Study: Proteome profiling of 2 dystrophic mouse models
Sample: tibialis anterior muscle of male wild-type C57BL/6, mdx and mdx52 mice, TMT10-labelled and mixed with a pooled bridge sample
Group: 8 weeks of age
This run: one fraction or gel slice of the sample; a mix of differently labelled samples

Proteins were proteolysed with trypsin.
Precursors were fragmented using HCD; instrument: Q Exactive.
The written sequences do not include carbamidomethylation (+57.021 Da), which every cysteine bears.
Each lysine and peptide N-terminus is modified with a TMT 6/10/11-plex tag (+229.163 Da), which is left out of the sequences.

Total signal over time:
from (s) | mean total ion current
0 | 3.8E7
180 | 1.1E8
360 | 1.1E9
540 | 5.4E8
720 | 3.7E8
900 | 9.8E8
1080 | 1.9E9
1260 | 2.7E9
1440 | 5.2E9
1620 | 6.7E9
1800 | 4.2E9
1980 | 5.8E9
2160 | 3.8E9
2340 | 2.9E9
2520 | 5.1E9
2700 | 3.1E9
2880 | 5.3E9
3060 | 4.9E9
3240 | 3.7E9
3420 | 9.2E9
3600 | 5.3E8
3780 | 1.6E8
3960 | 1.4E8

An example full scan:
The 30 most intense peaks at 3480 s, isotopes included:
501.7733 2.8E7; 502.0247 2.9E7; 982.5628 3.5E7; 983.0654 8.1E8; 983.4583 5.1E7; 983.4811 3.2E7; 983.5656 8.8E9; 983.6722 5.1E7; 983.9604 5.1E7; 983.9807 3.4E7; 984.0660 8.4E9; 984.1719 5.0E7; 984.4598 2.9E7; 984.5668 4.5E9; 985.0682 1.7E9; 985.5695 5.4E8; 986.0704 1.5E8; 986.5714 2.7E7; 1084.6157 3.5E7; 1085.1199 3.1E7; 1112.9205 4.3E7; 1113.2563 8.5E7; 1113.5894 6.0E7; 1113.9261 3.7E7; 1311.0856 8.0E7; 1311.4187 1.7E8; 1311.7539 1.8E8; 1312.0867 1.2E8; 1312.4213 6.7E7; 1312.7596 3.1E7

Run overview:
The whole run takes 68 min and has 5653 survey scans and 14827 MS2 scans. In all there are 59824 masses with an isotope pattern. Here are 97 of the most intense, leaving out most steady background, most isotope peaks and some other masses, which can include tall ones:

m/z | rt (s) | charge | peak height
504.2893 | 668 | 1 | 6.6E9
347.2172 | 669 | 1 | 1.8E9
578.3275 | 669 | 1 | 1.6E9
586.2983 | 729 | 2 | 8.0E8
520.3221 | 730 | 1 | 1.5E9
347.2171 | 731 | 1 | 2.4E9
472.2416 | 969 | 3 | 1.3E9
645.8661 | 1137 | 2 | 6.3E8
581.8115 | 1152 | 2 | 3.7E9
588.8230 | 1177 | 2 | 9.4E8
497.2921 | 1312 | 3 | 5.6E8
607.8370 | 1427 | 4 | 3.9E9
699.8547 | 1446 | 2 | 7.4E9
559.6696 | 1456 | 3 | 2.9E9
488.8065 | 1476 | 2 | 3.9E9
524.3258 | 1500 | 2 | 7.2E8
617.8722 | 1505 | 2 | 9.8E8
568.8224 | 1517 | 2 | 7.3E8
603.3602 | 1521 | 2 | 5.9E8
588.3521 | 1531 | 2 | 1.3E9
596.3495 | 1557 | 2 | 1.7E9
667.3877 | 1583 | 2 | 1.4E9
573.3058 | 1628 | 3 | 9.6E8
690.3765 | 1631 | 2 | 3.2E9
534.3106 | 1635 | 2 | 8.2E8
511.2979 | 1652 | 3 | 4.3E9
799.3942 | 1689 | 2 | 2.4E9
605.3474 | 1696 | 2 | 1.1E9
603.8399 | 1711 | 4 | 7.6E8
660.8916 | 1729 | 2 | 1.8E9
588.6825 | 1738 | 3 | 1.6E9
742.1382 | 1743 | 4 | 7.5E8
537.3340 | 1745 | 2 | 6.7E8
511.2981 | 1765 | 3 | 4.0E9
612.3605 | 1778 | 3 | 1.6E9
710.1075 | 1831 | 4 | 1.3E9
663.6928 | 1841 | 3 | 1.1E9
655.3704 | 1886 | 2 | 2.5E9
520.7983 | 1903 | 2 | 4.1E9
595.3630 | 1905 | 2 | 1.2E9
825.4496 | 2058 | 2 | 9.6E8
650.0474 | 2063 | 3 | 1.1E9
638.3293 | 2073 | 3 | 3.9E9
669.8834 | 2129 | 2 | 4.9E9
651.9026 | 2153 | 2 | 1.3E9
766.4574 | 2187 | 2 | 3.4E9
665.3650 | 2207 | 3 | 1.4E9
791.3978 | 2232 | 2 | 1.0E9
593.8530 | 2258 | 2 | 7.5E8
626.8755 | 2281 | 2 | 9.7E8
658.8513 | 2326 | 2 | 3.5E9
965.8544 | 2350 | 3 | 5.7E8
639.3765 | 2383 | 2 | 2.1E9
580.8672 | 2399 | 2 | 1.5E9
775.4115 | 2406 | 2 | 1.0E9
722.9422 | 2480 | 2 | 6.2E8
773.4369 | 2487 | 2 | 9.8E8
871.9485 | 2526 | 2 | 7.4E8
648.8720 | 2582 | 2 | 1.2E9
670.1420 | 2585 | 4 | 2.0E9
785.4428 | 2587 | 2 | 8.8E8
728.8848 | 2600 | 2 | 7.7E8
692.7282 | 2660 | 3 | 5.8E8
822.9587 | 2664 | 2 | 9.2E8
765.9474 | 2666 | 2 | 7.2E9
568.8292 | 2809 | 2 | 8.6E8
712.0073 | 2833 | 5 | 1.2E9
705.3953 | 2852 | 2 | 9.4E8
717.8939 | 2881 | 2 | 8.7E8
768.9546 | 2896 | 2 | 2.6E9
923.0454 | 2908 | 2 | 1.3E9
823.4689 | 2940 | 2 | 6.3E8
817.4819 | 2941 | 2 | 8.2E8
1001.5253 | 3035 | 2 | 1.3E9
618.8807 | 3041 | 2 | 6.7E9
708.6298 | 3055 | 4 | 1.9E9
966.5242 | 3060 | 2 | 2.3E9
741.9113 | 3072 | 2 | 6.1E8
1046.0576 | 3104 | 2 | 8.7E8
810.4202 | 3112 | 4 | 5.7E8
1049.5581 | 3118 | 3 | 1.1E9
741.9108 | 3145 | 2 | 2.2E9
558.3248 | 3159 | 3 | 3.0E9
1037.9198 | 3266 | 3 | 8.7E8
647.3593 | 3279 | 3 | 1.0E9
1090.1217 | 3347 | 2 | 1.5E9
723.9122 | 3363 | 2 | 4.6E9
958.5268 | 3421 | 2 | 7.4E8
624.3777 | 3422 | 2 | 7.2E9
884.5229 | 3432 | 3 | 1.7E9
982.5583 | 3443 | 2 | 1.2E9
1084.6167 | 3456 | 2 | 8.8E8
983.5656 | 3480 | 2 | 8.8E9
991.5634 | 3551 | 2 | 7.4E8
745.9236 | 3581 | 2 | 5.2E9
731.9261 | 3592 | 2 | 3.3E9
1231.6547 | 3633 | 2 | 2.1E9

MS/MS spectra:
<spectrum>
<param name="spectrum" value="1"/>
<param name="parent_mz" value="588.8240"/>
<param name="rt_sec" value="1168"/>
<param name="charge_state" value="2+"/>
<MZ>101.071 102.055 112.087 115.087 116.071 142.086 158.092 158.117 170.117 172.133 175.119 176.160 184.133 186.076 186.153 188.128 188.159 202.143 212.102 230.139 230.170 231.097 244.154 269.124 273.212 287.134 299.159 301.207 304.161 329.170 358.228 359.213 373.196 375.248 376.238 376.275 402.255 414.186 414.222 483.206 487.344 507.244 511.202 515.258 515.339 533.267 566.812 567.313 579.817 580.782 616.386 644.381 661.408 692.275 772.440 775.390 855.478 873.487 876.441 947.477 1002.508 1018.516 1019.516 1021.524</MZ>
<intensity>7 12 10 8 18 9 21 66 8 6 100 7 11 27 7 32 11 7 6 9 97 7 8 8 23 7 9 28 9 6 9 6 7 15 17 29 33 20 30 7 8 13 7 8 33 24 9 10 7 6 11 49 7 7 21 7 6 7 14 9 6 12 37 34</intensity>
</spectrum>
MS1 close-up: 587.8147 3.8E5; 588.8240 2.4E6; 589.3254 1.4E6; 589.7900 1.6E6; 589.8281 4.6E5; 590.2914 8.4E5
Interpretation: ATLEQTER
ID confidence: 99%
Alternative assignments: none in contention
Source protein: Myosin-1 (Myh1, Q5SX40) (or a close relative)
Peak assignments: 101.071 = imm(Q), 102.055 = imm(E), 112.087 = imm(R-NH3), 158.092 = y1-NH3, 175.119 = y1, 230.170 = intact tag, 273.212 = a1, 287.134 = y2-NH3, 301.207 = b1, 304.161 = y2, 402.255 = b2, 487.344 = a3, 515.258 = y4-H2O, 515.339 = b3, 533.267 = y4, 579.817 = precursor-H2O++, 616.386 = a4, 644.381 = b4, 772.440 = b5, 775.390 = y6, 855.478 = b6-H2O, 873.487 = b6, 876.441 = y7

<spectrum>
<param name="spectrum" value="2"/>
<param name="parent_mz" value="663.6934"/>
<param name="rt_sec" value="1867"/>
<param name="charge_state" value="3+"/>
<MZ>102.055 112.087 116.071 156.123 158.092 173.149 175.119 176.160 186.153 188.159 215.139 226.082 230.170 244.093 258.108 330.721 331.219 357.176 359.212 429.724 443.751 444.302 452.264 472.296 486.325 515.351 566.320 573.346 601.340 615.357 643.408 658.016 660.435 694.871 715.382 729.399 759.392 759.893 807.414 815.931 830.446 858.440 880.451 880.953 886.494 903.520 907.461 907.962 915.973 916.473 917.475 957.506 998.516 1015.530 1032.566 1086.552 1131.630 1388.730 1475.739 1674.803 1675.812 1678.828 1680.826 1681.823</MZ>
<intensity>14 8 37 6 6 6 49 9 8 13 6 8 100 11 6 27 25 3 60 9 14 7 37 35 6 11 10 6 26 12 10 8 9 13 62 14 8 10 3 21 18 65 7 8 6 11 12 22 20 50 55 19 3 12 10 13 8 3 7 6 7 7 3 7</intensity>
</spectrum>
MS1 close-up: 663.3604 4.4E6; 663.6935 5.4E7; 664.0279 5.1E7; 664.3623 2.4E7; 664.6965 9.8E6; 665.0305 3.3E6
Interpretation: ELENE[+14.0157]VENEQKR
ID confidence: 90%
Alternative assignments: none in contention
Source protein: Myosin-4 (Myh4, Q5SX39)
Peak assignments: 102.055 = imm(E), 112.087 = imm(R-NH3), 158.092 = y1-NH3, 175.119 = y1, 226.082 = int. EN-H2O, 230.170 = intact tag, 244.093 = int. EN, 258.108 = int. NE[+14.0157], 330.721 = y3++, 331.219 = a1, 357.176 = int. LEN, 359.212 = b1, 443.751 = y5-NH3++, 444.302 = a2, 452.264 = y5++, 472.296 = b2, 486.325 = int. QK, 515.351 = y2-NH3, 566.320 = y7++, 573.346 = a3, 601.340 = b3, 643.408 = y3-NH3, 658.016 = precursor-NH3+++, 660.435 = y3, 694.871 = y9++, 715.382 = b4, 759.392 = y10++, 759.893 = y10++ 13C, 807.414 = y11-NH3++, 815.931 = y11++, 830.446 = a5, 858.440 = b5, 886.494 = y5-NH3, 903.520 = y5, 957.506 = b6, 1015.530 = y6-NH3, 1032.566 = y6, 1086.552 = b7, 1131.630 = y7, 1388.730 = y9

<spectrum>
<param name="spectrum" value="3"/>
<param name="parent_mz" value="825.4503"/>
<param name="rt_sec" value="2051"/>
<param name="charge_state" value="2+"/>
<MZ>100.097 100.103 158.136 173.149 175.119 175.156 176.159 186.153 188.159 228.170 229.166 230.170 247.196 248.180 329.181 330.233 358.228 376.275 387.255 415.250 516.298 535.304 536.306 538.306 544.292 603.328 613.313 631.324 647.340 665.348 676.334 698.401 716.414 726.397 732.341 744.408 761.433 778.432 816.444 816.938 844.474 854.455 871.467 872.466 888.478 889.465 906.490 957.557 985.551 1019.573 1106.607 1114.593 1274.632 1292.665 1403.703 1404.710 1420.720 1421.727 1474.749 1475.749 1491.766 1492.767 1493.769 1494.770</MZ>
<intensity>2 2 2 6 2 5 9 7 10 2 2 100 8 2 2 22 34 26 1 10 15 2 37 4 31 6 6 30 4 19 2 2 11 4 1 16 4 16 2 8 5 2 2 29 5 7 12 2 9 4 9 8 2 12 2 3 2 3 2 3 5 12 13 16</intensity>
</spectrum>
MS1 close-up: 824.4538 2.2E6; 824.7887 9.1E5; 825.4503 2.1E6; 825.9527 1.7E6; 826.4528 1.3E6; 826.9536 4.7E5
Interpretation: QGESIQLECK
ID confidence: 99%
Alternative assignments: none in contention
Source protein: Titin (Ttn, A2ASS6)
Peak assignments: 230.170 = intact tag, 329.181 = int. SIQ, 330.233 = a1, 358.228 = b1, 376.275 = y1, 387.255 = a2, 415.250 = b2, 516.298 = a3, 536.306 = y2, 544.292 = b3, 603.328 = a4, 613.313 = b4-H2O, 631.324 = b4, 647.340 = y3-H2O, 665.348 = y3, 716.414 = a5, 726.397 = b5-H2O, 744.408 = b5, 778.432 = y4, 816.444 = precursor-H2O++, 816.938 = precursor-NH3++, 844.474 = a6, 854.455 = b6-H2O, 872.466 = b6, 888.478 = y5-H2O, 889.465 = y5-NH3, 906.490 = y5, 957.557 = a7, 985.551 = b7, 1019.573 = y6, 1106.607 = y7, 1114.593 = b8, 1274.632 = b9, 1292.665 = y9

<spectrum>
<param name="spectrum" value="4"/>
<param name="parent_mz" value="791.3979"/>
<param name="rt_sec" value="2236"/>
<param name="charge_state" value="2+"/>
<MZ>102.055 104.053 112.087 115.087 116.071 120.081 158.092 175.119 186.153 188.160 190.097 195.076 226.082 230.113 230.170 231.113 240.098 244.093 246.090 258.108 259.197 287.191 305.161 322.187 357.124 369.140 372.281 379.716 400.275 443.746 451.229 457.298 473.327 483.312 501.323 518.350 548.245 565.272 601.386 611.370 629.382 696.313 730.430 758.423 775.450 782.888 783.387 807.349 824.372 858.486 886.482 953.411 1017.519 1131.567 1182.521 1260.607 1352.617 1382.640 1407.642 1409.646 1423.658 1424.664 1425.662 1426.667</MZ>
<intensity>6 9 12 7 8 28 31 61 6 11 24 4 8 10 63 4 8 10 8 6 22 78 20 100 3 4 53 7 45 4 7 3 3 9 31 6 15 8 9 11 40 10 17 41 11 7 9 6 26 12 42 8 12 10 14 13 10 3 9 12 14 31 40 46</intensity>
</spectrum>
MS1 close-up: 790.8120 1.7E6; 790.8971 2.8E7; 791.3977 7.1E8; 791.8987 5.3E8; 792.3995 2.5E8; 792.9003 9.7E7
Interpretation: GITQEQMNEFR
ID confidence: 99%
Alternative assignments: none in contention
Source protein: Alpha-actinin-2 (Actn2, Q9JI91)
Peak assignments: 102.055 = imm(E), 104.053 = imm(M), 112.087 = imm(R-NH3), 120.081 = imm(F), 158.092 = y1-NH3, 175.119 = y1, 226.082 = int. NE-H2O, 230.113 = int. TQ, 230.170 = intact tag, 240.098 = int. QE-H2O, 244.093 = int. NE, 246.090 = int. MN, 258.108 = int. QE, 259.197 = a1, 287.191 = b1, 305.161 = y2-NH3, 322.187 = y2, 372.281 = a2, 400.275 = b2, 451.229 = y3, 473.327 = a3, 483.312 = b3-H2O, 501.323 = b3, 548.245 = y4-NH3, 565.272 = y4, 601.386 = a4, 611.370 = b4-H2O, 629.382 = b4, 696.313 = y5, 730.430 = a5, 758.423 = b5, 782.888 = precursor-NH3++, 783.387 = precursor-NH3++ 13C, 807.349 = y6-NH3, 824.372 = y6, 858.486 = a6, 886.482 = b6, 953.411 = y7, 1017.519 = b7, 1131.567 = b8, 1182.521 = y9, 1260.607 = b9

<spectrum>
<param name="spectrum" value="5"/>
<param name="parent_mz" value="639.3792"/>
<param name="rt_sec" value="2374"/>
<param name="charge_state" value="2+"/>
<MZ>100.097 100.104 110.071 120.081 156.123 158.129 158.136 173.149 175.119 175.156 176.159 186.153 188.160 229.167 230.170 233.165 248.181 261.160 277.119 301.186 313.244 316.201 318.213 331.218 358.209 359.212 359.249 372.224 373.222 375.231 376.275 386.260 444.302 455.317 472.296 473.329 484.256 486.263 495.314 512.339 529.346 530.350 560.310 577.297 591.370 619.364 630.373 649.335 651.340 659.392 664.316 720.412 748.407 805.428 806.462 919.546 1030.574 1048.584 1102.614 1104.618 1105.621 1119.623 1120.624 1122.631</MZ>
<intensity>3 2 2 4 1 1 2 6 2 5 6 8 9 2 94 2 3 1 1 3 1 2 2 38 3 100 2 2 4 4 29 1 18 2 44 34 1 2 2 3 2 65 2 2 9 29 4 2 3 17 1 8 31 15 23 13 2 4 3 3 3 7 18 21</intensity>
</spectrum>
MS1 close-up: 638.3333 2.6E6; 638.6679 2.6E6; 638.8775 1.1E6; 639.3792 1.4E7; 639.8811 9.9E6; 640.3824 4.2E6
Interpretation: EIFEGPK
ID confidence: 99%
Alternative assignments: none in contention
Source protein: Myomesin-1 (Myom1, Q62234)
Peak assignments: 120.081 = imm(F), 230.170 = intact tag, 233.165 = int. IF-CO, 261.160 = int. IF, 277.119 = int. FE, 331.218 = a1, 359.212 = b1, 359.249 = y1-NH3, 376.275 = y1, 444.302 = a2, 455.317 = y2-H2O, 472.296 = b2, 473.329 = y2, 512.339 = y3-H2O, 530.350 = y3, 591.370 = a3, 619.364 = b3, 630.373 = precursor-H2O++, 659.392 = y4, 720.412 = a4, 748.407 = b4, 805.428 = b5, 806.462 = y5, 919.546 = y6

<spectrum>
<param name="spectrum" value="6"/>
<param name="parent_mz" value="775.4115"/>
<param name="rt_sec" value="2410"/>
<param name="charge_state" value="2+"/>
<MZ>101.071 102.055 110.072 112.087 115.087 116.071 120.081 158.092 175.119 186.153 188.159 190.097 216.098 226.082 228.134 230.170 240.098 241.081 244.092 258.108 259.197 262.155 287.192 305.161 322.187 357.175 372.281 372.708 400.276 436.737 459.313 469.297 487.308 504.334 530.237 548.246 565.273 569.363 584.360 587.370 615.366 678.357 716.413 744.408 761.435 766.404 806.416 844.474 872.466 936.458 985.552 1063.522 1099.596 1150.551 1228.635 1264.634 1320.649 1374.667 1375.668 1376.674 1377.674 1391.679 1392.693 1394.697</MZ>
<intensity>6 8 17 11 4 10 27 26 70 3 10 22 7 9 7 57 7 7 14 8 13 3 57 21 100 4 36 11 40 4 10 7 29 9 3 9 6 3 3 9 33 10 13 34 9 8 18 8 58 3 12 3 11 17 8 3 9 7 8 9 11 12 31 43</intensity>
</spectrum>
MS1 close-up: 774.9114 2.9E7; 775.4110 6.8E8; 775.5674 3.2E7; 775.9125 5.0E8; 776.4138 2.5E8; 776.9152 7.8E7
Interpretation: GLSQEQLNEFR
ID confidence: 99%
Alternative assignments: none in contention
Source protein: Alpha-actinin-3 (Actn3, O88990)
Peak assignments: 101.071 = imm(Q), 102.055 = imm(E), 112.087 = imm(R-NH3), 120.081 = imm(F), 158.092 = y1-NH3, 175.119 = y1, 216.098 = int. SQ, 226.082 = int. NE-H2O, 228.134 = int. LN, 230.170 = intact tag, 240.098 = int. QE-H2O, 244.092 = int. NE, 258.108 = int. QE, 259.197 = a1, 287.192 = b1, 305.161 = y2-NH3, 322.187 = y2, 357.175 = int. LNE, 372.281 = a2, 400.276 = b2, 459.313 = a3, 469.297 = b3-H2O, 487.308 = b3, 548.246 = y4-NH3, 565.273 = y4, 587.370 = a4, 615.366 = b4, 678.357 = y5, 716.413 = a5, 744.408 = b5, 766.404 = precursor-H2O++, 806.416 = y6, 844.474 = a6, 872.466 = b6, 985.552 = b7, 1063.522 = y8, 1099.596 = b8, 1150.551 = y9, 1228.635 = b9

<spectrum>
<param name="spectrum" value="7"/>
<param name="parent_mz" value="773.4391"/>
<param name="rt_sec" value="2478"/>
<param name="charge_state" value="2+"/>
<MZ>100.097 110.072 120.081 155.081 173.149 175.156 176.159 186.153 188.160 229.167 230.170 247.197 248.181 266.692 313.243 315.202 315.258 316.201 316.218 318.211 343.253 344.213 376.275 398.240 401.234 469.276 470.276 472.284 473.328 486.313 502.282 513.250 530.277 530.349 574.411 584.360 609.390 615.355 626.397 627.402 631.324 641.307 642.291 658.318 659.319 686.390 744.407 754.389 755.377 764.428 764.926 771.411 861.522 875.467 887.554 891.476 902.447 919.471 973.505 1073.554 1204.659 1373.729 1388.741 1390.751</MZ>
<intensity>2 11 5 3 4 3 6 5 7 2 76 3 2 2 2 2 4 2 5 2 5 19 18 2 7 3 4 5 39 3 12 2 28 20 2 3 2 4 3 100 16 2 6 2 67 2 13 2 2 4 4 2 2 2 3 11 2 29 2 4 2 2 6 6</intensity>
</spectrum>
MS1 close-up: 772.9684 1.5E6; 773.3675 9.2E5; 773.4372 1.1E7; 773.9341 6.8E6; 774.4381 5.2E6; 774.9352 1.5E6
Interpretation: NGEEIFPGPK
ID confidence: 99%
Alternative assignments: none in contention
Source protein: Myosin-binding protein C, slow-type (Mybpc1, Q6P6L5)
Peak assignments: 120.081 = imm(F), 155.081 = int. PG, 230.170 = intact tag, 316.218 = a1, 344.213 = b1, 376.275 = y1, 401.234 = b2, 473.328 = y2, 502.282 = a3, 513.250 = b3-NH3, 530.277 = b3, 530.349 = y3, 609.390 = y4-H2O, 627.402 = y4, 631.324 = a4, 641.307 = b4-H2O, 642.291 = b4-NH3, 659.319 = b4, 754.389 = b5-H2O, 755.377 = b5-NH3, 764.428 = precursor-H2O++, 764.926 = precursor-NH3++, 887.554 = y6, 891.476 = a6, 902.447 = b6-NH3, 919.471 = b6, 1073.554 = b8

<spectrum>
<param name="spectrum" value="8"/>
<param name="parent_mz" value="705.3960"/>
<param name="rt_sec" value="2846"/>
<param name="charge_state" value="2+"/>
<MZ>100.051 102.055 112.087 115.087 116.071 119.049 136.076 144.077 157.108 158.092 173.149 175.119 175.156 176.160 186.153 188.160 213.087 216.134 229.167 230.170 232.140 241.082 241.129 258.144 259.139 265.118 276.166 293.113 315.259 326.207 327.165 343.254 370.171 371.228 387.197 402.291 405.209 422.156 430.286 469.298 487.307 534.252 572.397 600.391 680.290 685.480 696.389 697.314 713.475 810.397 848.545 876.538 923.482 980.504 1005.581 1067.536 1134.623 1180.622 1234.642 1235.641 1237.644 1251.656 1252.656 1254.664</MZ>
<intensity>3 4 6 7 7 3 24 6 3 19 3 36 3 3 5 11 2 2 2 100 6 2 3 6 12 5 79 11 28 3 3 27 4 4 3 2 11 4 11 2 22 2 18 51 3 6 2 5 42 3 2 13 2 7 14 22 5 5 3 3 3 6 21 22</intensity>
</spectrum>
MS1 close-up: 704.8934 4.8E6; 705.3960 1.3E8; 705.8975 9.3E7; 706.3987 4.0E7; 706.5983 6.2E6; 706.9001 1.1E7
Interpretation: ISGLIYEETR
ID confidence: 99%
Alternative assignments: none in contention
Source protein: Histone H4 (H4c1, P62806)
Peak assignments: 102.055 = imm(E), 112.087 = imm(R-NH3), 136.076 = imm(Y), 157.108 = y1-H2O, 158.092 = y1-NH3, 175.119 = y1, 230.170 = intact tag, 258.144 = int. SGL, 259.139 = y2-NH3, 265.118 = int. YE-CO, 276.166 = y2, 293.113 = int. YE, 315.259 = a1, 343.254 = b1, 371.228 = int. SGLI, 387.197 = y3-H2O, 402.291 = a2, 405.209 = y3, 422.156 = int. YEE, 430.286 = b2, 469.298 = b3-H2O, 487.307 = b3, 534.252 = y4, 572.397 = a4, 600.391 = b4, 680.290 = y5-NH3, 685.480 = a5, 696.389 = precursor-H2O++, 697.314 = y5, 713.475 = b5, 810.397 = y6, 848.545 = a6, 876.538 = b6, 923.482 = y7, 980.504 = y8, 1005.581 = b7, 1067.536 = y9, 1134.623 = b8

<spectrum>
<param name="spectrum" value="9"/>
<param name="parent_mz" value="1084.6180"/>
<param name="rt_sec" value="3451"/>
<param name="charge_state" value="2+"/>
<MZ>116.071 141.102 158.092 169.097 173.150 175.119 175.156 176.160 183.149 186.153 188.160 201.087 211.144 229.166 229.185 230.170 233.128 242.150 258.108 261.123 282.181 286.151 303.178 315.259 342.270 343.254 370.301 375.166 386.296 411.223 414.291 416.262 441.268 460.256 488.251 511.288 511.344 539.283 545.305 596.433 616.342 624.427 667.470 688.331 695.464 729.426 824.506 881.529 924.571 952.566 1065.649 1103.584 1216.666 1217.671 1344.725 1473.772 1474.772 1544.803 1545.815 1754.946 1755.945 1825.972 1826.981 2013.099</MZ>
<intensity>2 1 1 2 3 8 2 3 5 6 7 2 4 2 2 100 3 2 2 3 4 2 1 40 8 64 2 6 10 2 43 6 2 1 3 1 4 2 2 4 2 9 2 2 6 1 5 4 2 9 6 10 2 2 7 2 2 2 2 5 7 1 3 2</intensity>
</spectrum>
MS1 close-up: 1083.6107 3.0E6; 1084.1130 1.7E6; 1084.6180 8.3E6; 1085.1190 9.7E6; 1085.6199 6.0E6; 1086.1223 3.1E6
Interpretation: IAPLAEGALPYNLAELQR
ID confidence: 99%
Alternative assignments: none in contention
Source protein: Electrogenic aspartate/glutamate antiporter SLC25A12, mitochondrial (Slc25a12, Q8BH59)
Peak assignments: 141.102 = int. AP-CO, 158.092 = y1-NH3, 169.097 = int. AP, 175.119 = y1, 183.149 = int. PL-CO, 201.087 = int. AE, 211.144 = int. PL, 230.170 = intact tag, 233.128 = int. PY-CO, 242.150 = int. LQ, 258.108 = int. AEG, 261.123 = int. PY, 282.181 = int. APL, 286.151 = y2-NH3, 303.178 = y2, 315.259 = a1, 343.254 = b1, 375.166 = int. PYN, 386.296 = a2, 411.223 = int. PLAE, 414.291 = b2, 416.262 = y3, 488.251 = int. LPYN, 511.344 = b3, 539.283 = int. PLAEGA, 545.305 = y4, 596.433 = a4, 616.342 = y5, 624.427 = b4, 667.470 = a5, 688.331 = int. PYNLAE, 695.464 = b5, 729.426 = y6, 824.506 = b6, 881.529 = b7, 924.571 = a8, 952.566 = b8, 1065.649 = b9, 1103.584 = y9, 1216.666 = y10, 1217.671 = y10 13C, 1344.725 = y12, 1473.772 = y13, 1474.772 = y13 13C, 1544.803 = y14, 1545.815 = y14 13C, 1754.946 = y16, 1755.945 = y16 13C, 1825.972 = y17, 1826.981 = y17 13C

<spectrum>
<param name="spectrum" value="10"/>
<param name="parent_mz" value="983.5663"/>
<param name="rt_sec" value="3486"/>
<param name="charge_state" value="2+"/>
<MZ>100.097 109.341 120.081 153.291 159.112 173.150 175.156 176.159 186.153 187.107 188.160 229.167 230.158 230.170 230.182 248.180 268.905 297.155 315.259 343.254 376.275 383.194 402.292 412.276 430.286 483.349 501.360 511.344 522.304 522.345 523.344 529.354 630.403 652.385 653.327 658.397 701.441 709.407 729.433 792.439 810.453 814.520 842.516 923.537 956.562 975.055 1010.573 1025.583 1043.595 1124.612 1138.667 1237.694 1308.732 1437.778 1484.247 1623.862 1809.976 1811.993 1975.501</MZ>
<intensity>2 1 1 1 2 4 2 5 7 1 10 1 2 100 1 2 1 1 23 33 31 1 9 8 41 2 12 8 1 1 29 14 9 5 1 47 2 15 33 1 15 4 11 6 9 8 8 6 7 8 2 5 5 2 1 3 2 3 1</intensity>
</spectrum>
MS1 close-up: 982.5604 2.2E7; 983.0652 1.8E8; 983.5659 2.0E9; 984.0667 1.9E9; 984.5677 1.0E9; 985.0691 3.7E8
Interpretation: LSVEALNSLTGEFK
ID confidence: 99%
Alternative assignments: none in contention
Source protein: Creatine kinase M-type (Ckm, P07310)
Peak assignments: 120.081 = imm(F), 159.112 = int. SV-CO, 187.107 = int. SV, 230.170 = intact tag, 315.259 = a1, 343.254 = b1, 376.275 = y1, 402.292 = a2, 412.276 = b2-H2O, 430.286 = b2, 501.360 = a3, 511.344 = b3-H2O, 523.344 = y2, 529.354 = b3, 630.403 = a4, 652.385 = y3, 658.397 = b4, 701.441 = a5, 709.407 = y4, 729.433 = b5, 792.439 = y5-H2O, 810.453 = y5, 814.520 = a6, 842.516 = b6, 923.537 = y6, 956.562 = b7, 975.055 = precursor-NH3++, 1010.573 = y7, 1025.583 = b8-H2O, 1043.595 = b8, 1124.612 = y8, 1138.667 = b9-H2O, 1237.694 = y9, 1308.732 = y10, 1437.778 = y11, 1623.862 = y13

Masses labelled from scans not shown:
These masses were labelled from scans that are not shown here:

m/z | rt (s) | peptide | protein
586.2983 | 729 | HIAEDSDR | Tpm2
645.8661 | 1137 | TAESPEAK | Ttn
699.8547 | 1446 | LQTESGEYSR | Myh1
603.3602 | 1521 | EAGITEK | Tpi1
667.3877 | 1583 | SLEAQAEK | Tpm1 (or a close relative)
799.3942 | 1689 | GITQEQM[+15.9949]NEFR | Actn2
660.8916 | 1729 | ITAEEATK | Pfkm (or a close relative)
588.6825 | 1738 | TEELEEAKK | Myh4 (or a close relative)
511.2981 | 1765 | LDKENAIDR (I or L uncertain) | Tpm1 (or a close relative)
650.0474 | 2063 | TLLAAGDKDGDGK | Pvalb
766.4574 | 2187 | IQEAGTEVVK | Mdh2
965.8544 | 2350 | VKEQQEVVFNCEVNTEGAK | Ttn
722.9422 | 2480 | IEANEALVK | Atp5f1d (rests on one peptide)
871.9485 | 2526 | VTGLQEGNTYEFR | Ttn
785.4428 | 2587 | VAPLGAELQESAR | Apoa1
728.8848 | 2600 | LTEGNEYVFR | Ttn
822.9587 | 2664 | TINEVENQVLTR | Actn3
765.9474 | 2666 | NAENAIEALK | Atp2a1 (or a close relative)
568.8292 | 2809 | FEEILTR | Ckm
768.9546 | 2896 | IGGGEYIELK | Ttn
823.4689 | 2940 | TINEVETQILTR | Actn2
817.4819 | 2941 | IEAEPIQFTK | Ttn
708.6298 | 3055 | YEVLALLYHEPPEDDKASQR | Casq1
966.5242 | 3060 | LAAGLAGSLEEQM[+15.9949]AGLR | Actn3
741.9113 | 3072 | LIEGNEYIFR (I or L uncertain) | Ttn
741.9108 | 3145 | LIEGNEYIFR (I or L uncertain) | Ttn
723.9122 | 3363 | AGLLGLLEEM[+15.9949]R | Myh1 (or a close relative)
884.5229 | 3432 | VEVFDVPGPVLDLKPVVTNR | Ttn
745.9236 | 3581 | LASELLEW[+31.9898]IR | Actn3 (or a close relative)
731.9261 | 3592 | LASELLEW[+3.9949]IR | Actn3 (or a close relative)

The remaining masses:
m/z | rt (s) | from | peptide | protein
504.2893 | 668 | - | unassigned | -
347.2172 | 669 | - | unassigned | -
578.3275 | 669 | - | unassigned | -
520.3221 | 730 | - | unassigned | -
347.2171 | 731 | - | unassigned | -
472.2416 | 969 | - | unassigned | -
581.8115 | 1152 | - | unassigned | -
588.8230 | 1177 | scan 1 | ATLEQTER | Myh1 (or a close relative)
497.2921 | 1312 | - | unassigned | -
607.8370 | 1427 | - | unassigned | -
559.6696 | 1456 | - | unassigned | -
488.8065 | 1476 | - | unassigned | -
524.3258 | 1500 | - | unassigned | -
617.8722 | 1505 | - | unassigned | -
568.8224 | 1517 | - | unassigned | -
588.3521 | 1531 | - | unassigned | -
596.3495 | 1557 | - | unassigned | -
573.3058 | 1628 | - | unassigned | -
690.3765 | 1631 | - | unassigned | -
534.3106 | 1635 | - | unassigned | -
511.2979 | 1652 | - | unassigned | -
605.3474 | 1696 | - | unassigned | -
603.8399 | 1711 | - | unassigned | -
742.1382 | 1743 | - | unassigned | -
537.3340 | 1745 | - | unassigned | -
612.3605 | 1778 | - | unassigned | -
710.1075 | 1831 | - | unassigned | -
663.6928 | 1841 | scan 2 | ELENE[+14.0157]VENEQKR | Myh4
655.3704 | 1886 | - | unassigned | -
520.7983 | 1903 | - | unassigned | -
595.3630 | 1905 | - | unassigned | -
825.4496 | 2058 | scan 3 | QGESIQLECK | Ttn
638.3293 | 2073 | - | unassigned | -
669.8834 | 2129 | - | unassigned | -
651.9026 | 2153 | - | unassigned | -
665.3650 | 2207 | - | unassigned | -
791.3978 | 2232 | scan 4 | GITQEQMNEFR | Actn2
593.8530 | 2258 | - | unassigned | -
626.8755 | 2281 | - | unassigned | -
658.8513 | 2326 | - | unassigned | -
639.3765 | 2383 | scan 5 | EIFEGPK | Myom1
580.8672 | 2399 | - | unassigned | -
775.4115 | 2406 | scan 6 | GLSQEQLNEFR | Actn3
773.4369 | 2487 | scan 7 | NGEEIFPGPK | Mybpc1
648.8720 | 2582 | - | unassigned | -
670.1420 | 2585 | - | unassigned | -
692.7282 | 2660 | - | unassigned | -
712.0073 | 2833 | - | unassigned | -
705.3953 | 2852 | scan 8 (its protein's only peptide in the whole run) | ISGLIYEETR | H4c1 (rests on one peptide)
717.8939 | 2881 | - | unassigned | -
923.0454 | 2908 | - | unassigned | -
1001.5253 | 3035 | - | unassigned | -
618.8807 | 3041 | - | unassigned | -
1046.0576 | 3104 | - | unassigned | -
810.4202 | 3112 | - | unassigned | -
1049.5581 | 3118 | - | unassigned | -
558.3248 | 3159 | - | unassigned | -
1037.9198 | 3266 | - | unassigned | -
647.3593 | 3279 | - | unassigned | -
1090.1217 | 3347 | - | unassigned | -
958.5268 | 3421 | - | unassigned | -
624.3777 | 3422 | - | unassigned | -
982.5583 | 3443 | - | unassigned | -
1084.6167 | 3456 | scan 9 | IAPLAEGALPYNLAELQR | Slc25a12
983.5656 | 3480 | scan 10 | LSVEALNSLTGEFK | Ckm
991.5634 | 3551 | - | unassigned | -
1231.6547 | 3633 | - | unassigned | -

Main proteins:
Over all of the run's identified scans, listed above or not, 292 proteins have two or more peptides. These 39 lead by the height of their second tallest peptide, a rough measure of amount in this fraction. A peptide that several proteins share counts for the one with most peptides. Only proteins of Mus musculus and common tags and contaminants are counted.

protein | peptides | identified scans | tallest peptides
Myosin-1 (Myh1, Q5SX40) | 33 | 74 | 7.4E9 4.6E9 9.4E8
Alpha-actinin-3 (Actn3, O88990) | 29 | 54 | 5.2E9 2.3E9 1.0E9
Titin (Ttn, A2ASS6) | 271 | 371 | 2.6E9 2.2E9 1.7E9
Tropomyosin alpha-1 chain (Tpm1, P58771) | 25 | 72 | 4.0E9 2.2E9 1.4E9
Myosin-4 (Myh4, Q5SX39) | 95 | 189 | 1.6E9 1.1E9 4.6E8
Creatine kinase M-type (Ckm, P07310) | 10 | 18 | 8.8E9 8.6E8 9.5E7
Alpha-actinin-2 (Actn2, Q9JI91) | 11 | 22 | 2.4E9 6.3E8 2.4E7
Tropomyosin beta chain (Tpm2, P58774) | 14 | 29 | 8.0E8 5.1E8 8.6E7
Actin, alpha skeletal muscle (Acta1, P68134) | 13 | 21 | 5.0E8 5.0E8 2.4E8
Electrogenic aspartate/glutamate antiporter SLC25A12, mitochondrial (Slc25a12, Q8BH59) | 3 | 7 | 8.8E8 3.5E8 2.3E6
Sarcoplasmic/endoplasmic reticulum calcium ATPase 1 (Atp2a1, Q8R429) | 23 | 41 | 7.2E9 2.9E8 2.0E8
Plectin (Plec, Q9QXS1) | 26 | 26 | 3.5E8 2.9E8 2.8E8
Myosin-binding protein C, fast-type (Mybpc2, Q5XKE0) | 17 | 30 | 2.6E8 2.6E8 7.7E7
Nebulin (Neb, A0A571BF58) | 60 | 82 | 3.6E8 2.4E8 1.5E8
Malate dehydrogenase, mitochondrial (Mdh2, P08249) | 6 | 11 | 3.4E9 2.4E8 3.1E7
Myosin light chain 1/3, skeletal muscle isoform (Myl1, P05977) | 12 | 26 | 2.5E8 2.2E8 1.8E8
Beta-enolase (Eno3, P21550) | 11 | 25 | 2.4E8 1.6E8 1.4E8
Myosin-binding protein C, slow-type (Mybpc1, Q6P6L5) | 16 | 22 | 9.8E8 1.6E8 3.1E7
Fructose-bisphosphate aldolase A (Aldoa, P05064) | 10 | 11 | 2.7E8 1.3E8 6.9E7
Myosin regulatory light chain 11 (Myl11, P97457) | 12 | 22 | 2.5E8 1.2E8 1.1E8
SH3 domain-binding glutamic acid-rich protein (Sh3bgr, Q9WUZ7) | 3 | 3 | 2.2E8 1.2E8 3.9E6
Glycerol-3-phosphate dehydrogenase [NAD(+)], cytoplasmic (Gpd1, P13707) | 2 | 2 | 3.6E8 1.2E8
Parvalbumin alpha (Pvalb, P32848) | 5 | 10 | 1.1E9 1.0E8 2.8E7
Myoglobin (Mb, P04247) | 3 | 7 | 3.3E8 1.0E8 1.3E6
2-oxoglutarate dehydrogenase complex component E1 (Ogdh, Q60597) | 4 | 4 | 1.5E8 9.2E7 9.2E6
Glycogen phosphorylase, muscle form (Pygm, Q9WUB3) | 16 | 21 | 8.8E7 7.9E7 3.0E7
Myomesin-1 (Myom1, Q62234) | 14 | 17 | 2.1E9 7.3E7 6.3E7
Isocitrate dehydrogenase [NAD] subunit alpha, mitochondrial (Idh3a, Q9D6R2) | 4 | 4 | 3.1E8 7.3E7 4.7E5
Troponin T, fast skeletal muscle (Tnnt3, Q9QZ47) | 13 | 20 | 8.7E7 6.7E7 6.5E7
Ryanodine receptor 1 (Ryr1, E9PZQ0) | 10 | 11 | 9.4E7 6.6E7 8.9E6
Nascent polypeptide-associated complex subunit alpha, muscle-specific form (Naca, P70670) | 2 | 3 | 1.1E8 5.7E7
Albumin (Alb, P07724) | 13 | 13 | 7.9E7 5.6E7 4.0E7
Prelamin-A/C (Lmna, P48678) | 5 | 7 | 9.5E7 5.3E7 3.5E7
Apolipoprotein A-I (Apoa1, Q00623) | 5 | 5 | 8.8E8 5.2E7 4.4E6
Troponin C, skeletal muscle (Tnnc2, P20801) | 5 | 25 | 5.0E8 4.7E7 3.0E7
Myc box-dependent-interacting protein 1 (Bin1, O08539) | 4 | 7 | 8.6E7 4.7E7 6.7E6
Calsequestrin-1 (Casq1, O09165) | 8 | 10 | 1.9E9 4.5E7 2.3E7
Glyceraldehyde-3-phosphate dehydrogenase (Gapdh, P16858) | 4 | 10 | 4.4E7 4.3E7 1.3E7
Obscurin (Obscn, A2AAJ9) | 19 | 20 | 5.0E7 4.2E7 2.9E7

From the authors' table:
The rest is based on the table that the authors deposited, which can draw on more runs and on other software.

Tibialis anterior muscle proteome of aged wild-type, mdx and mdx52 mice [1-145 of 290]

Tibialis anterior muscles were taken from 80-week-old male wild-type C57BL/6 mice and from two dystrophin-deficient Duchenne muscular dystrophy models on the same background. The mdx strain carries a nonsense mutation in exon 23 of the dystrophin gene, and mdx52 lacks exon 52; both lose dystrophin. At this age, dystrophic pathology in mice is advanced, with ongoing damage, regeneration and fibrosis. Peptides were labelled with isobaric tags and fractionated by narrow-range isoelectric focusing before mass spectrometry.

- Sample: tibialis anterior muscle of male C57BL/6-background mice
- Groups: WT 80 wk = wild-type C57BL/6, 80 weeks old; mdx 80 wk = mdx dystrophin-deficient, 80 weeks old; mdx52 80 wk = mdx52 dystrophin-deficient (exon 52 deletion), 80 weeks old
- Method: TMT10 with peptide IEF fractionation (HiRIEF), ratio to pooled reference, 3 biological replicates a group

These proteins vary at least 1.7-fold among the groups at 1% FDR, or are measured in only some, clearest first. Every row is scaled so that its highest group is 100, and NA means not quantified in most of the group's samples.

- Ces1d (Carboxylesterase 1D)  WT 80 wk = 100, mdx 80 wk = 14, mdx52 80 wk = 8
- Dmd (Dystrophin)  WT 80 wk = 100, mdx 80 wk = 16, mdx52 80 wk = 12
- Myl3 (Myosin light chain 3)  WT 80 wk = 100, mdx 80 wk = 25, mdx52 80 wk = 16
- Htra1 (Serine protease HTRA1)  WT 80 wk = 21, mdx 80 wk = 100, mdx52 80 wk = 97
- Hnmt (Histamine N-methyltransferase)  WT 80 wk = 100, mdx 80 wk = 27, mdx52 80 wk = 23
- Bdh1 (D-beta-hydroxybutyrate dehydrogenase, mitochondrial)  WT 80 wk = 100, mdx 80 wk = 21, mdx52 80 wk = 26
- Thbs3 (thrombospondin 3)  WT 80 wk = 25, mdx 80 wk = 98, mdx52 80 wk = 100
- Aqp4 (aquaporin 4)  WT 80 wk = 100, mdx 80 wk = 30, mdx52 80 wk = 26
- Htra3 (Serine protease HTRA3)  WT 80 wk = 28, mdx 80 wk = 85, mdx52 80 wk = 100
- Igfn1 (Immunoglobulin-like and fibronectin type III domain-containing protein 1)  WT 80 wk = 28, mdx 80 wk = 94, mdx52 80 wk = 100
- Ctps1 (CTP synthase 1)  WT 80 wk = 100, mdx 80 wk = 35, mdx52 80 wk = 28
- Pltp (phospholipid transfer protein)  WT 80 wk = 31, mdx 80 wk = 95, mdx52 80 wk = 100
- Prps1 (Ribose-phosphate pyrophosphokinase 1)  WT 80 wk = 100, mdx 80 wk = 44, mdx52 80 wk = 27
- Ighg2c (immunoglobulin heavy constant gamma 2C)  WT 80 wk = 22, mdx 80 wk = 100, mdx52 80 wk = 48
- S100a4 (Protein S100-A4)  WT 80 wk = 32, mdx 80 wk = 100, mdx52 80 wk = 99
- Ahnak2 (AHNAK nucleoprotein 2)  WT 80 wk = 33, mdx 80 wk = 89, mdx52 80 wk = 100
- Myoc (Myocilin)  WT 80 wk = 30, mdx 80 wk = 100, mdx52 80 wk = 75
- Usp20 (Ubiquitin carboxyl-terminal hydrolase 20)  WT 80 wk = 34, mdx 80 wk = 92, mdx52 80 wk = 100
- Dclk1 (Serine/threonine-protein kinase DCLK1)  WT 80 wk = 27, mdx 80 wk = 92, mdx52 80 wk = 100
- Serpinb1a (Leukocyte elastase inhibitor A)  WT 80 wk = 34, mdx 80 wk = 84, mdx52 80 wk = 100
- Postn (Periostin)  WT 80 wk = 29, mdx 80 wk = 100, mdx52 80 wk = 72
- Akr1b8 (Aldose reductase-related protein 2)  WT 80 wk = 28, mdx 80 wk = 81, mdx52 80 wk = 100
- Comp (Cartilage oligomeric matrix protein)  WT 80 wk = 18, mdx 80 wk = 100, mdx52 80 wk = 48
- Cyp4f39 (cytochrome P450, family 4, subfamily f, polypeptide 39)  WT 80 wk = 100, mdx 80 wk = 40, mdx52 80 wk = 36
- Sgcg (Gamma-sarcoglycan)  WT 80 wk = 100, mdx 80 wk = 41, mdx52 80 wk = 38
- Aspa (Aspartoacylase)  WT 80 wk = 39, mdx 80 wk = 79, mdx52 80 wk = 100
- Prg4 (proteoglycan 4 (megakaryocyte stimulating factor, articular superficial zone protein))  WT 80 wk = 27, mdx 80 wk = 100, mdx52 80 wk = 57
- Thbs4 (Thrombospondin-4)  WT 80 wk = 28, mdx 80 wk = 100, mdx52 80 wk = 79
- Sgcb (Beta-sarcoglycan)  WT 80 wk = 100, mdx 80 wk = 42, mdx52 80 wk = 38
- Col12a1 (collagen, type XII, alpha 1)  WT 80 wk = 23, mdx 80 wk = 100, mdx52 80 wk = 50
- C1qb (Complement C1q subcomponent subunit B)  WT 80 wk = 24, mdx 80 wk = 100, mdx52 80 wk = 63
- Tubb6 (Tubulin beta-6 chain)  WT 80 wk = 30, mdx 80 wk = 94, mdx52 80 wk = 100
- Mbl2 (Mannose-binding protein C)  WT 80 wk = 38, mdx 80 wk = 100, mdx52 80 wk = 71
- Serping1 (Plasma protease C1 inhibitor)  WT 80 wk = 31, mdx 80 wk = 100, mdx52 80 wk = 65
- Nos1 (nitric oxide synthase 1, neuronal)  WT 80 wk = 100, mdx 80 wk = 42, mdx52 80 wk = 40
- Myl4 (myosin, light polypeptide 4)  WT 80 wk = 37, mdx 80 wk = 100, mdx52 80 wk = 88
- Igkc (immunoglobulin kappa constant)  WT 80 wk = 33, mdx 80 wk = 100, mdx52 80 wk = 59
- Slc25a24 (Mitochondrial adenyl nucleotide antiporter SLC25A24)  WT 80 wk = 36, mdx 80 wk = 98, mdx52 80 wk = 100
- Nt5c1a (Cytosolic 5'-nucleotidase 1A)  WT 80 wk = 100, mdx 80 wk = 42, mdx52 80 wk = 34
- Prpsap2 (Phosphoribosyl pyrophosphate synthase-associated protein 2)  WT 80 wk = 100, mdx 80 wk = 48, mdx52 80 wk = 35
- Dtna (dystrobrevin alpha)  WT 80 wk = 100, mdx 80 wk = 41, mdx52 80 wk = 41
- Maged2 (melanoma antigen, family D, 2)  WT 80 wk = 30, mdx 80 wk = 100, mdx52 80 wk = 87
- Ighm (immunoglobulin heavy constant mu)  WT 80 wk = 27, mdx 80 wk = 100, mdx52 80 wk = 38
- Myl10 (myosin, light chain 10, regulatory)  WT 80 wk = 100, mdx 80 wk = 51, mdx52 80 wk = 33
- Pctp (phosphatidylcholine transfer protein)  WT 80 wk = 100, mdx 80 wk = 43, mdx52 80 wk = 36
- Pla2g7 (phospholipase A2, group VII (platelet-activating factor acetylhydrolase, plasma))  WT 80 wk = 100, mdx 80 wk = 56, mdx52 80 wk = 36
- Svs2 (seminal vesicle secretory protein 2)  WT 80 wk = 100, mdx 80 wk = 21, mdx52 80 wk = 17
- Ephx2 (Bifunctional epoxide hydrolase 2)  WT 80 wk = 100, mdx 80 wk = 42, mdx52 80 wk = 48
- Cd5l (CD5 antigen-like)  WT 80 wk = 36, mdx 80 wk = 100, mdx52 80 wk = 50
- Lsp1 (Lymphocyte-specific protein 1)  WT 80 wk = 31, mdx 80 wk = 100, mdx52 80 wk = 97
- Sema3c (Semaphorin-3C)  WT 80 wk = 100, mdx 80 wk = 51, mdx52 80 wk = 39
- Prune2 (Protein prune homolog 2)  WT 80 wk = 42, mdx 80 wk = 86, mdx52 80 wk = 100
- Ctss (Cathepsin S)  WT 80 wk = 36, mdx 80 wk = 98, mdx52 80 wk = 100
- Dhrs4 (Dehydrogenase/reductase SDR family member 4)  WT 80 wk = 100, mdx 80 wk = 32, mdx52 80 wk = 35
- Mgst1 (microsomal glutathione S-transferase 1)  WT 80 wk = 100, mdx 80 wk = 41, mdx52 80 wk = 43
- Anpep (Aminopeptidase N)  WT 80 wk = 40, mdx 80 wk = 94, mdx52 80 wk = 100
- Amd2 (S-adenosylmethionine decarboxylase proenzyme 2)  WT 80 wk = 100, mdx 80 wk = 39, mdx52 80 wk = 42
- Prpsap1 (phosphoribosyl pyrophosphate synthetase-associated protein 1)  WT 80 wk = 100, mdx 80 wk = 52, mdx52 80 wk = 38
- Fyb1 (FYN-binding protein 1)  WT 80 wk = 33, mdx 80 wk = 100, mdx52 80 wk = 89
- Anxa1 (Annexin A1)  WT 80 wk = 40, mdx 80 wk = 92, mdx52 80 wk = 100
- Suclg2 (Succinate--CoA ligase [GDP-forming] subunit beta, mitochondrial)  WT 80 wk = 100, mdx 80 wk = 42, mdx52 80 wk = 41
- Apoe (Apolipoprotein E)  WT 80 wk = 39, mdx 80 wk = 100, mdx52 80 wk = 81
- Dag1 (Dystroglycan 1)  WT 80 wk = 100, mdx 80 wk = 50, mdx52 80 wk = 42
- Lgals3 (lectin, galactose binding, soluble 3)  WT 80 wk = 35, mdx 80 wk = 98, mdx52 80 wk = 100
- Igha (immunoglobulin heavy constant alpha)  WT 80 wk = 34, mdx 80 wk = 100, mdx52 80 wk = 40
- Naga (Alpha-N-acetylgalactosaminidase)  WT 80 wk = 42, mdx 80 wk = 100, mdx52 80 wk = 89
- Fbln5 (Fibulin-5)  WT 80 wk = 100, mdx 80 wk = 53, mdx52 80 wk = 35
- Cmbl (Carboxymethylenebutenolidase homolog)  WT 80 wk = 100, mdx 80 wk = 41, mdx52 80 wk = 40
- Myl6b (Myosin light chain 6B)  WT 80 wk = 42, mdx 80 wk = 100, mdx52 80 wk = 99
- Ptpn6 (Tyrosine-protein phosphatase non-receptor type 6)  WT 80 wk = 27, mdx 80 wk = 100, mdx52 80 wk = 76
- Apbb1ip (Amyloid beta A4 precursor protein-binding family B member 1-interacting protein)  WT 80 wk = 31, mdx 80 wk = 100, mdx52 80 wk = 88
- Lgmn (Legumain)  WT 80 wk = 40, mdx 80 wk = 100, mdx52 80 wk = 90
- Apoh (Beta-2-glycoprotein 1)  WT 80 wk = 34, mdx 80 wk = 100, mdx52 80 wk = 61
- C1s1 (complement component 1, s subcomponent 1)  WT 80 wk = 35, mdx 80 wk = 100, mdx52 80 wk = 90
- Mb (Myoglobin)  WT 80 wk = 100, mdx 80 wk = 42, mdx52 80 wk = 52
- Itgam (integrin alpha M)  WT 80 wk = 26, mdx 80 wk = 100, mdx52 80 wk = 76
- Fn1 (fibronectin 1)  WT 80 wk = 34, mdx 80 wk = 100, mdx52 80 wk = 79
- Slc43a2 (Large neutral amino acids transporter small subunit 4)  WT 80 wk = 36, mdx 80 wk = 100, mdx52 80 wk = 98
- H2ac12 (Histone H2A type 1-H)  WT 80 wk = 30, mdx 80 wk = 100, mdx52 80 wk = 81
- H3c2 (Histone H3.2)  WT 80 wk = 36, mdx 80 wk = 100, mdx52 80 wk = 81
- Fabp3 (Fatty acid-binding protein, heart)  WT 80 wk = 100, mdx 80 wk = 47, mdx52 80 wk = 46
- Bgn (Biglycan)  WT 80 wk = 46, mdx 80 wk = 100, mdx52 80 wk = 90
- Anxa4 (Annexin A4)  WT 80 wk = 50, mdx 80 wk = 96, mdx52 80 wk = 100
- Atp2a1 (ATPase, Ca++ transporting, cardiac muscle, fast twitch 1)  WT 80 wk = 35, mdx 80 wk = 100, mdx52 80 wk = 78
- Ncam1 (neural cell adhesion molecule 1)  WT 80 wk = 41, mdx 80 wk = 100, mdx52 80 wk = 88
- Apod (Apolipoprotein D)  WT 80 wk = 41, mdx 80 wk = 100, mdx52 80 wk = 81
- Shmt1 (serine hydroxymethyltransferase 1 (soluble))  WT 80 wk = 100, mdx 80 wk = 54, mdx52 80 wk = 47
- Gmfg (glia maturation factor, gamma)  WT 80 wk = 31, mdx 80 wk = 100, mdx52 80 wk = 70
- Gm10116 (predicted pseudogene 10116)  WT 80 wk = 47, mdx 80 wk = 100, mdx52 80 wk = 93
- Serpinb6a (serine (or cysteine) peptidase inhibitor, clade B, member 6a)  WT 80 wk = 50, mdx 80 wk = 88, mdx52 80 wk = 100
- Gsn (Gelsolin)  WT 80 wk = 44, mdx 80 wk = 100, mdx52 80 wk = 85
- Acsl1 (Long-chain-fatty-acid--CoA ligase 1)  WT 80 wk = 100, mdx 80 wk = 51, mdx52 80 wk = 60
- Plekho2 (Pleckstrin homology domain-containing family O member 2)  WT 80 wk = 42, mdx 80 wk = 100, mdx52 80 wk = 88
- Cotl1 (Coactosin-like protein)  WT 80 wk = 37, mdx 80 wk = 100, mdx52 80 wk = 89
- Col5a2 (Collagen alpha-2(V) chain)  WT 80 wk = 40, mdx 80 wk = 100, mdx52 80 wk = 98
- Rpl3 (Large ribosomal subunit protein uL3)  WT 80 wk = 41, mdx 80 wk = 100, mdx52 80 wk = 94
- Serpina3n (serine (or cysteine) peptidase inhibitor, clade A, member 3N)  WT 80 wk = 37, mdx 80 wk = 100, mdx52 80 wk = 71
- Map1a (Microtubule-associated protein 1A)  WT 80 wk = 44, mdx 80 wk = 88, mdx52 80 wk = 100
- H2ax (Histone H2AX)  WT 80 wk = 35, mdx 80 wk = 100, mdx52 80 wk = 73
- Ighg1 (immunoglobulin heavy constant gamma 1 (G1m marker))  WT 80 wk = 29, mdx 80 wk = 100, mdx52 80 wk = 80
- Hnrnpd (heterogeneous nuclear ribonucleoprotein D)  WT 80 wk = 49, mdx 80 wk = 87, mdx52 80 wk = 100
- Ccdc141 (Coiled-coil domain-containing protein 141)  WT 80 wk = 40, mdx 80 wk = 100, mdx52 80 wk = 93
- H1-1 (Histone H1.1)  WT 80 wk = 38, mdx 80 wk = 100, mdx52 80 wk = 77
- Fam114a1 (Protein Noxp20)  WT 80 wk = 46, mdx 80 wk = 100, mdx52 80 wk = 96
- Mrc1 (Macrophage mannose receptor 1)  WT 80 wk = 43, mdx 80 wk = 100, mdx52 80 wk = 93
- Irgm2 (Immunity-related GTPase family M protein 2)  WT 80 wk = 44, mdx 80 wk = 100, mdx52 80 wk = 74
- Renbp (renin binding protein)  WT 80 wk = 48, mdx 80 wk = 100, mdx52 80 wk = 98
- Vamp5 (Vesicle-associated membrane protein 5)  WT 80 wk = 100, mdx 80 wk = 51, mdx52 80 wk = 55
- Smoc2 (SPARC-related modular calcium-binding protein 2)  WT 80 wk = 100, mdx 80 wk = 49, mdx52 80 wk = 43
- Clu (Clusterin)  WT 80 wk = 42, mdx 80 wk = 100, mdx52 80 wk = 81
- Mxra8 (Matrix remodeling-associated protein 8)  WT 80 wk = 47, mdx 80 wk = 99, mdx52 80 wk = 100
- Adamtsl5 (ADAMTS-like 5)  WT 80 wk = 100, mdx 80 wk = 49, mdx52 80 wk = 50
- Mstn (Growth/differentiation factor 8)  WT 80 wk = 100, mdx 80 wk = 60, mdx52 80 wk = 46
- Lcp1 (Plastin-2)  WT 80 wk = 37, mdx 80 wk = 100, mdx52 80 wk = 84
- Abcd2 (ATP-binding cassette sub-family D member 2)  WT 80 wk = 100, mdx 80 wk = 51, mdx52 80 wk = 55
- Tap1 (transporter 1, ATP-binding cassette, sub-family B (MDR/TAP))  WT 80 wk = 42, mdx 80 wk = 100, mdx52 80 wk = 77
- Cfap36 (Cilia- and flagella-associated protein 36)  WT 80 wk = 48, mdx 80 wk = 89, mdx52 80 wk = 100
- Pycard (Apoptosis-associated speck-like protein containing a CARD)  WT 80 wk = 42, mdx 80 wk = 100, mdx52 80 wk = 85
- Micu2 (Calcium uptake protein 2, mitochondrial)  WT 80 wk = 45, mdx 80 wk = 91, mdx52 80 wk = 100
- Fgg (Fibrinogen gamma chain)  WT 80 wk = 34, mdx 80 wk = 100, mdx52 80 wk = 54
- Slc27a1 (Long-chain fatty acid transport protein 1)  WT 80 wk = 100, mdx 80 wk = 48, mdx52 80 wk = 57
- Utrn (utrophin)  WT 80 wk = 55, mdx 80 wk = 99, mdx52 80 wk = 100
- Ear6 (eosinophil-associated, ribonuclease A family, member 6)  WT 80 wk = 40, mdx 80 wk = 91, mdx52 80 wk = 100
- Ttc9 (Tetratricopeptide repeat protein 9A)  WT 80 wk = 52, mdx 80 wk = 97, mdx52 80 wk = 100
- Ckap4 (Cytoskeleton-associated protein 4)  WT 80 wk = 46, mdx 80 wk = 100, mdx52 80 wk = 97
- Gpt2 (Alanine aminotransferase 2)  WT 80 wk = 100, mdx 80 wk = 57, mdx52 80 wk = 52
- Sgca (Alpha-sarcoglycan)  WT 80 wk = 100, mdx 80 wk = 59, mdx52 80 wk = 48
- Etfrf1 (Electron transfer flavoprotein regulatory factor 1)  WT 80 wk = 100, mdx 80 wk = 52, mdx52 80 wk = 56
- Fap (Prolyl endopeptidase FAP)  WT 80 wk = 48, mdx 80 wk = 100, mdx52 80 wk = 91
- F13a1 (Coagulation factor XIII A chain)  WT 80 wk = 47, mdx 80 wk = 100, mdx52 80 wk = 90
- Acadm (Medium-chain specific acyl-CoA dehydrogenase, mitochondrial)  WT 80 wk = 100, mdx 80 wk = 53, mdx52 80 wk = 61
- Acadl (acyl-Coenzyme A dehydrogenase, long-chain)  WT 80 wk = 100, mdx 80 wk = 55, mdx52 80 wk = 61
- Hspa2 (Heat shock-related 70 kDa protein 2)  WT 80 wk = 53, mdx 80 wk = 87, mdx52 80 wk = 100
- Myo1f (myosin IF)  WT 80 wk = 35, mdx 80 wk = 100, mdx52 80 wk = 76
- Cd55 (Complement decay-accelerating factor, GPI-anchored)  WT 80 wk = 52, mdx 80 wk = 100, mdx52 80 wk = 95
- Rab31 (Ras-related protein Rab-31)  WT 80 wk = 48, mdx 80 wk = 100, mdx52 80 wk = 96
- Fdft1 (Squalene synthase)  WT 80 wk = 100, mdx 80 wk = 50, mdx52 80 wk = 50
- Acaa2 (3-ketoacyl-CoA thiolase, mitochondrial)  WT 80 wk = 100, mdx 80 wk = 53, mdx52 80 wk = 60
- Eef1a1 (Elongation factor 1-alpha 1)  WT 80 wk = 46, mdx 80 wk = 99, mdx52 80 wk = 100
- Vit (Vitrin)  WT 80 wk = 51, mdx 80 wk = 79, mdx52 80 wk = 100
- Cobl (Protein cordon-bleu)  WT 80 wk = 52, mdx 80 wk = 92, mdx52 80 wk = 100
- C8g (complement component 8, gamma polypeptide)  WT 80 wk = 41, mdx 80 wk = 100, mdx52 80 wk = 73
- Perm1 (PGC-1 and ERR-induced regulator in muscle protein 1)  WT 80 wk = 100, mdx 80 wk = 50, mdx52 80 wk = 60
- Tnnt2 (Troponin T, cardiac muscle)  WT 80 wk = 42, mdx 80 wk = 100, mdx52 80 wk = 91
- Hcls1 (Hematopoietic lineage cell-specific protein)  WT 80 wk = 43, mdx 80 wk = 100, mdx52 80 wk = 89

Dystrophin and beta- and gamma-sarcoglycan, members of the dystrophin-associated glycoprotein complex that is lost when dystrophin is missing, are highest in wild-type muscle. Both dystrophic strains show higher levels of extracellular matrix and tendon-like proteins such as periostin, COMP, thrombospondin-4 and collagen XII, together with complement C1q and immunoglobulin, in line with fibrosis and inflammation. Part of these differences probably reflects a changed tissue makeup, with more connective tissue and infiltrating immune cells, rather than changes within muscle fibres alone.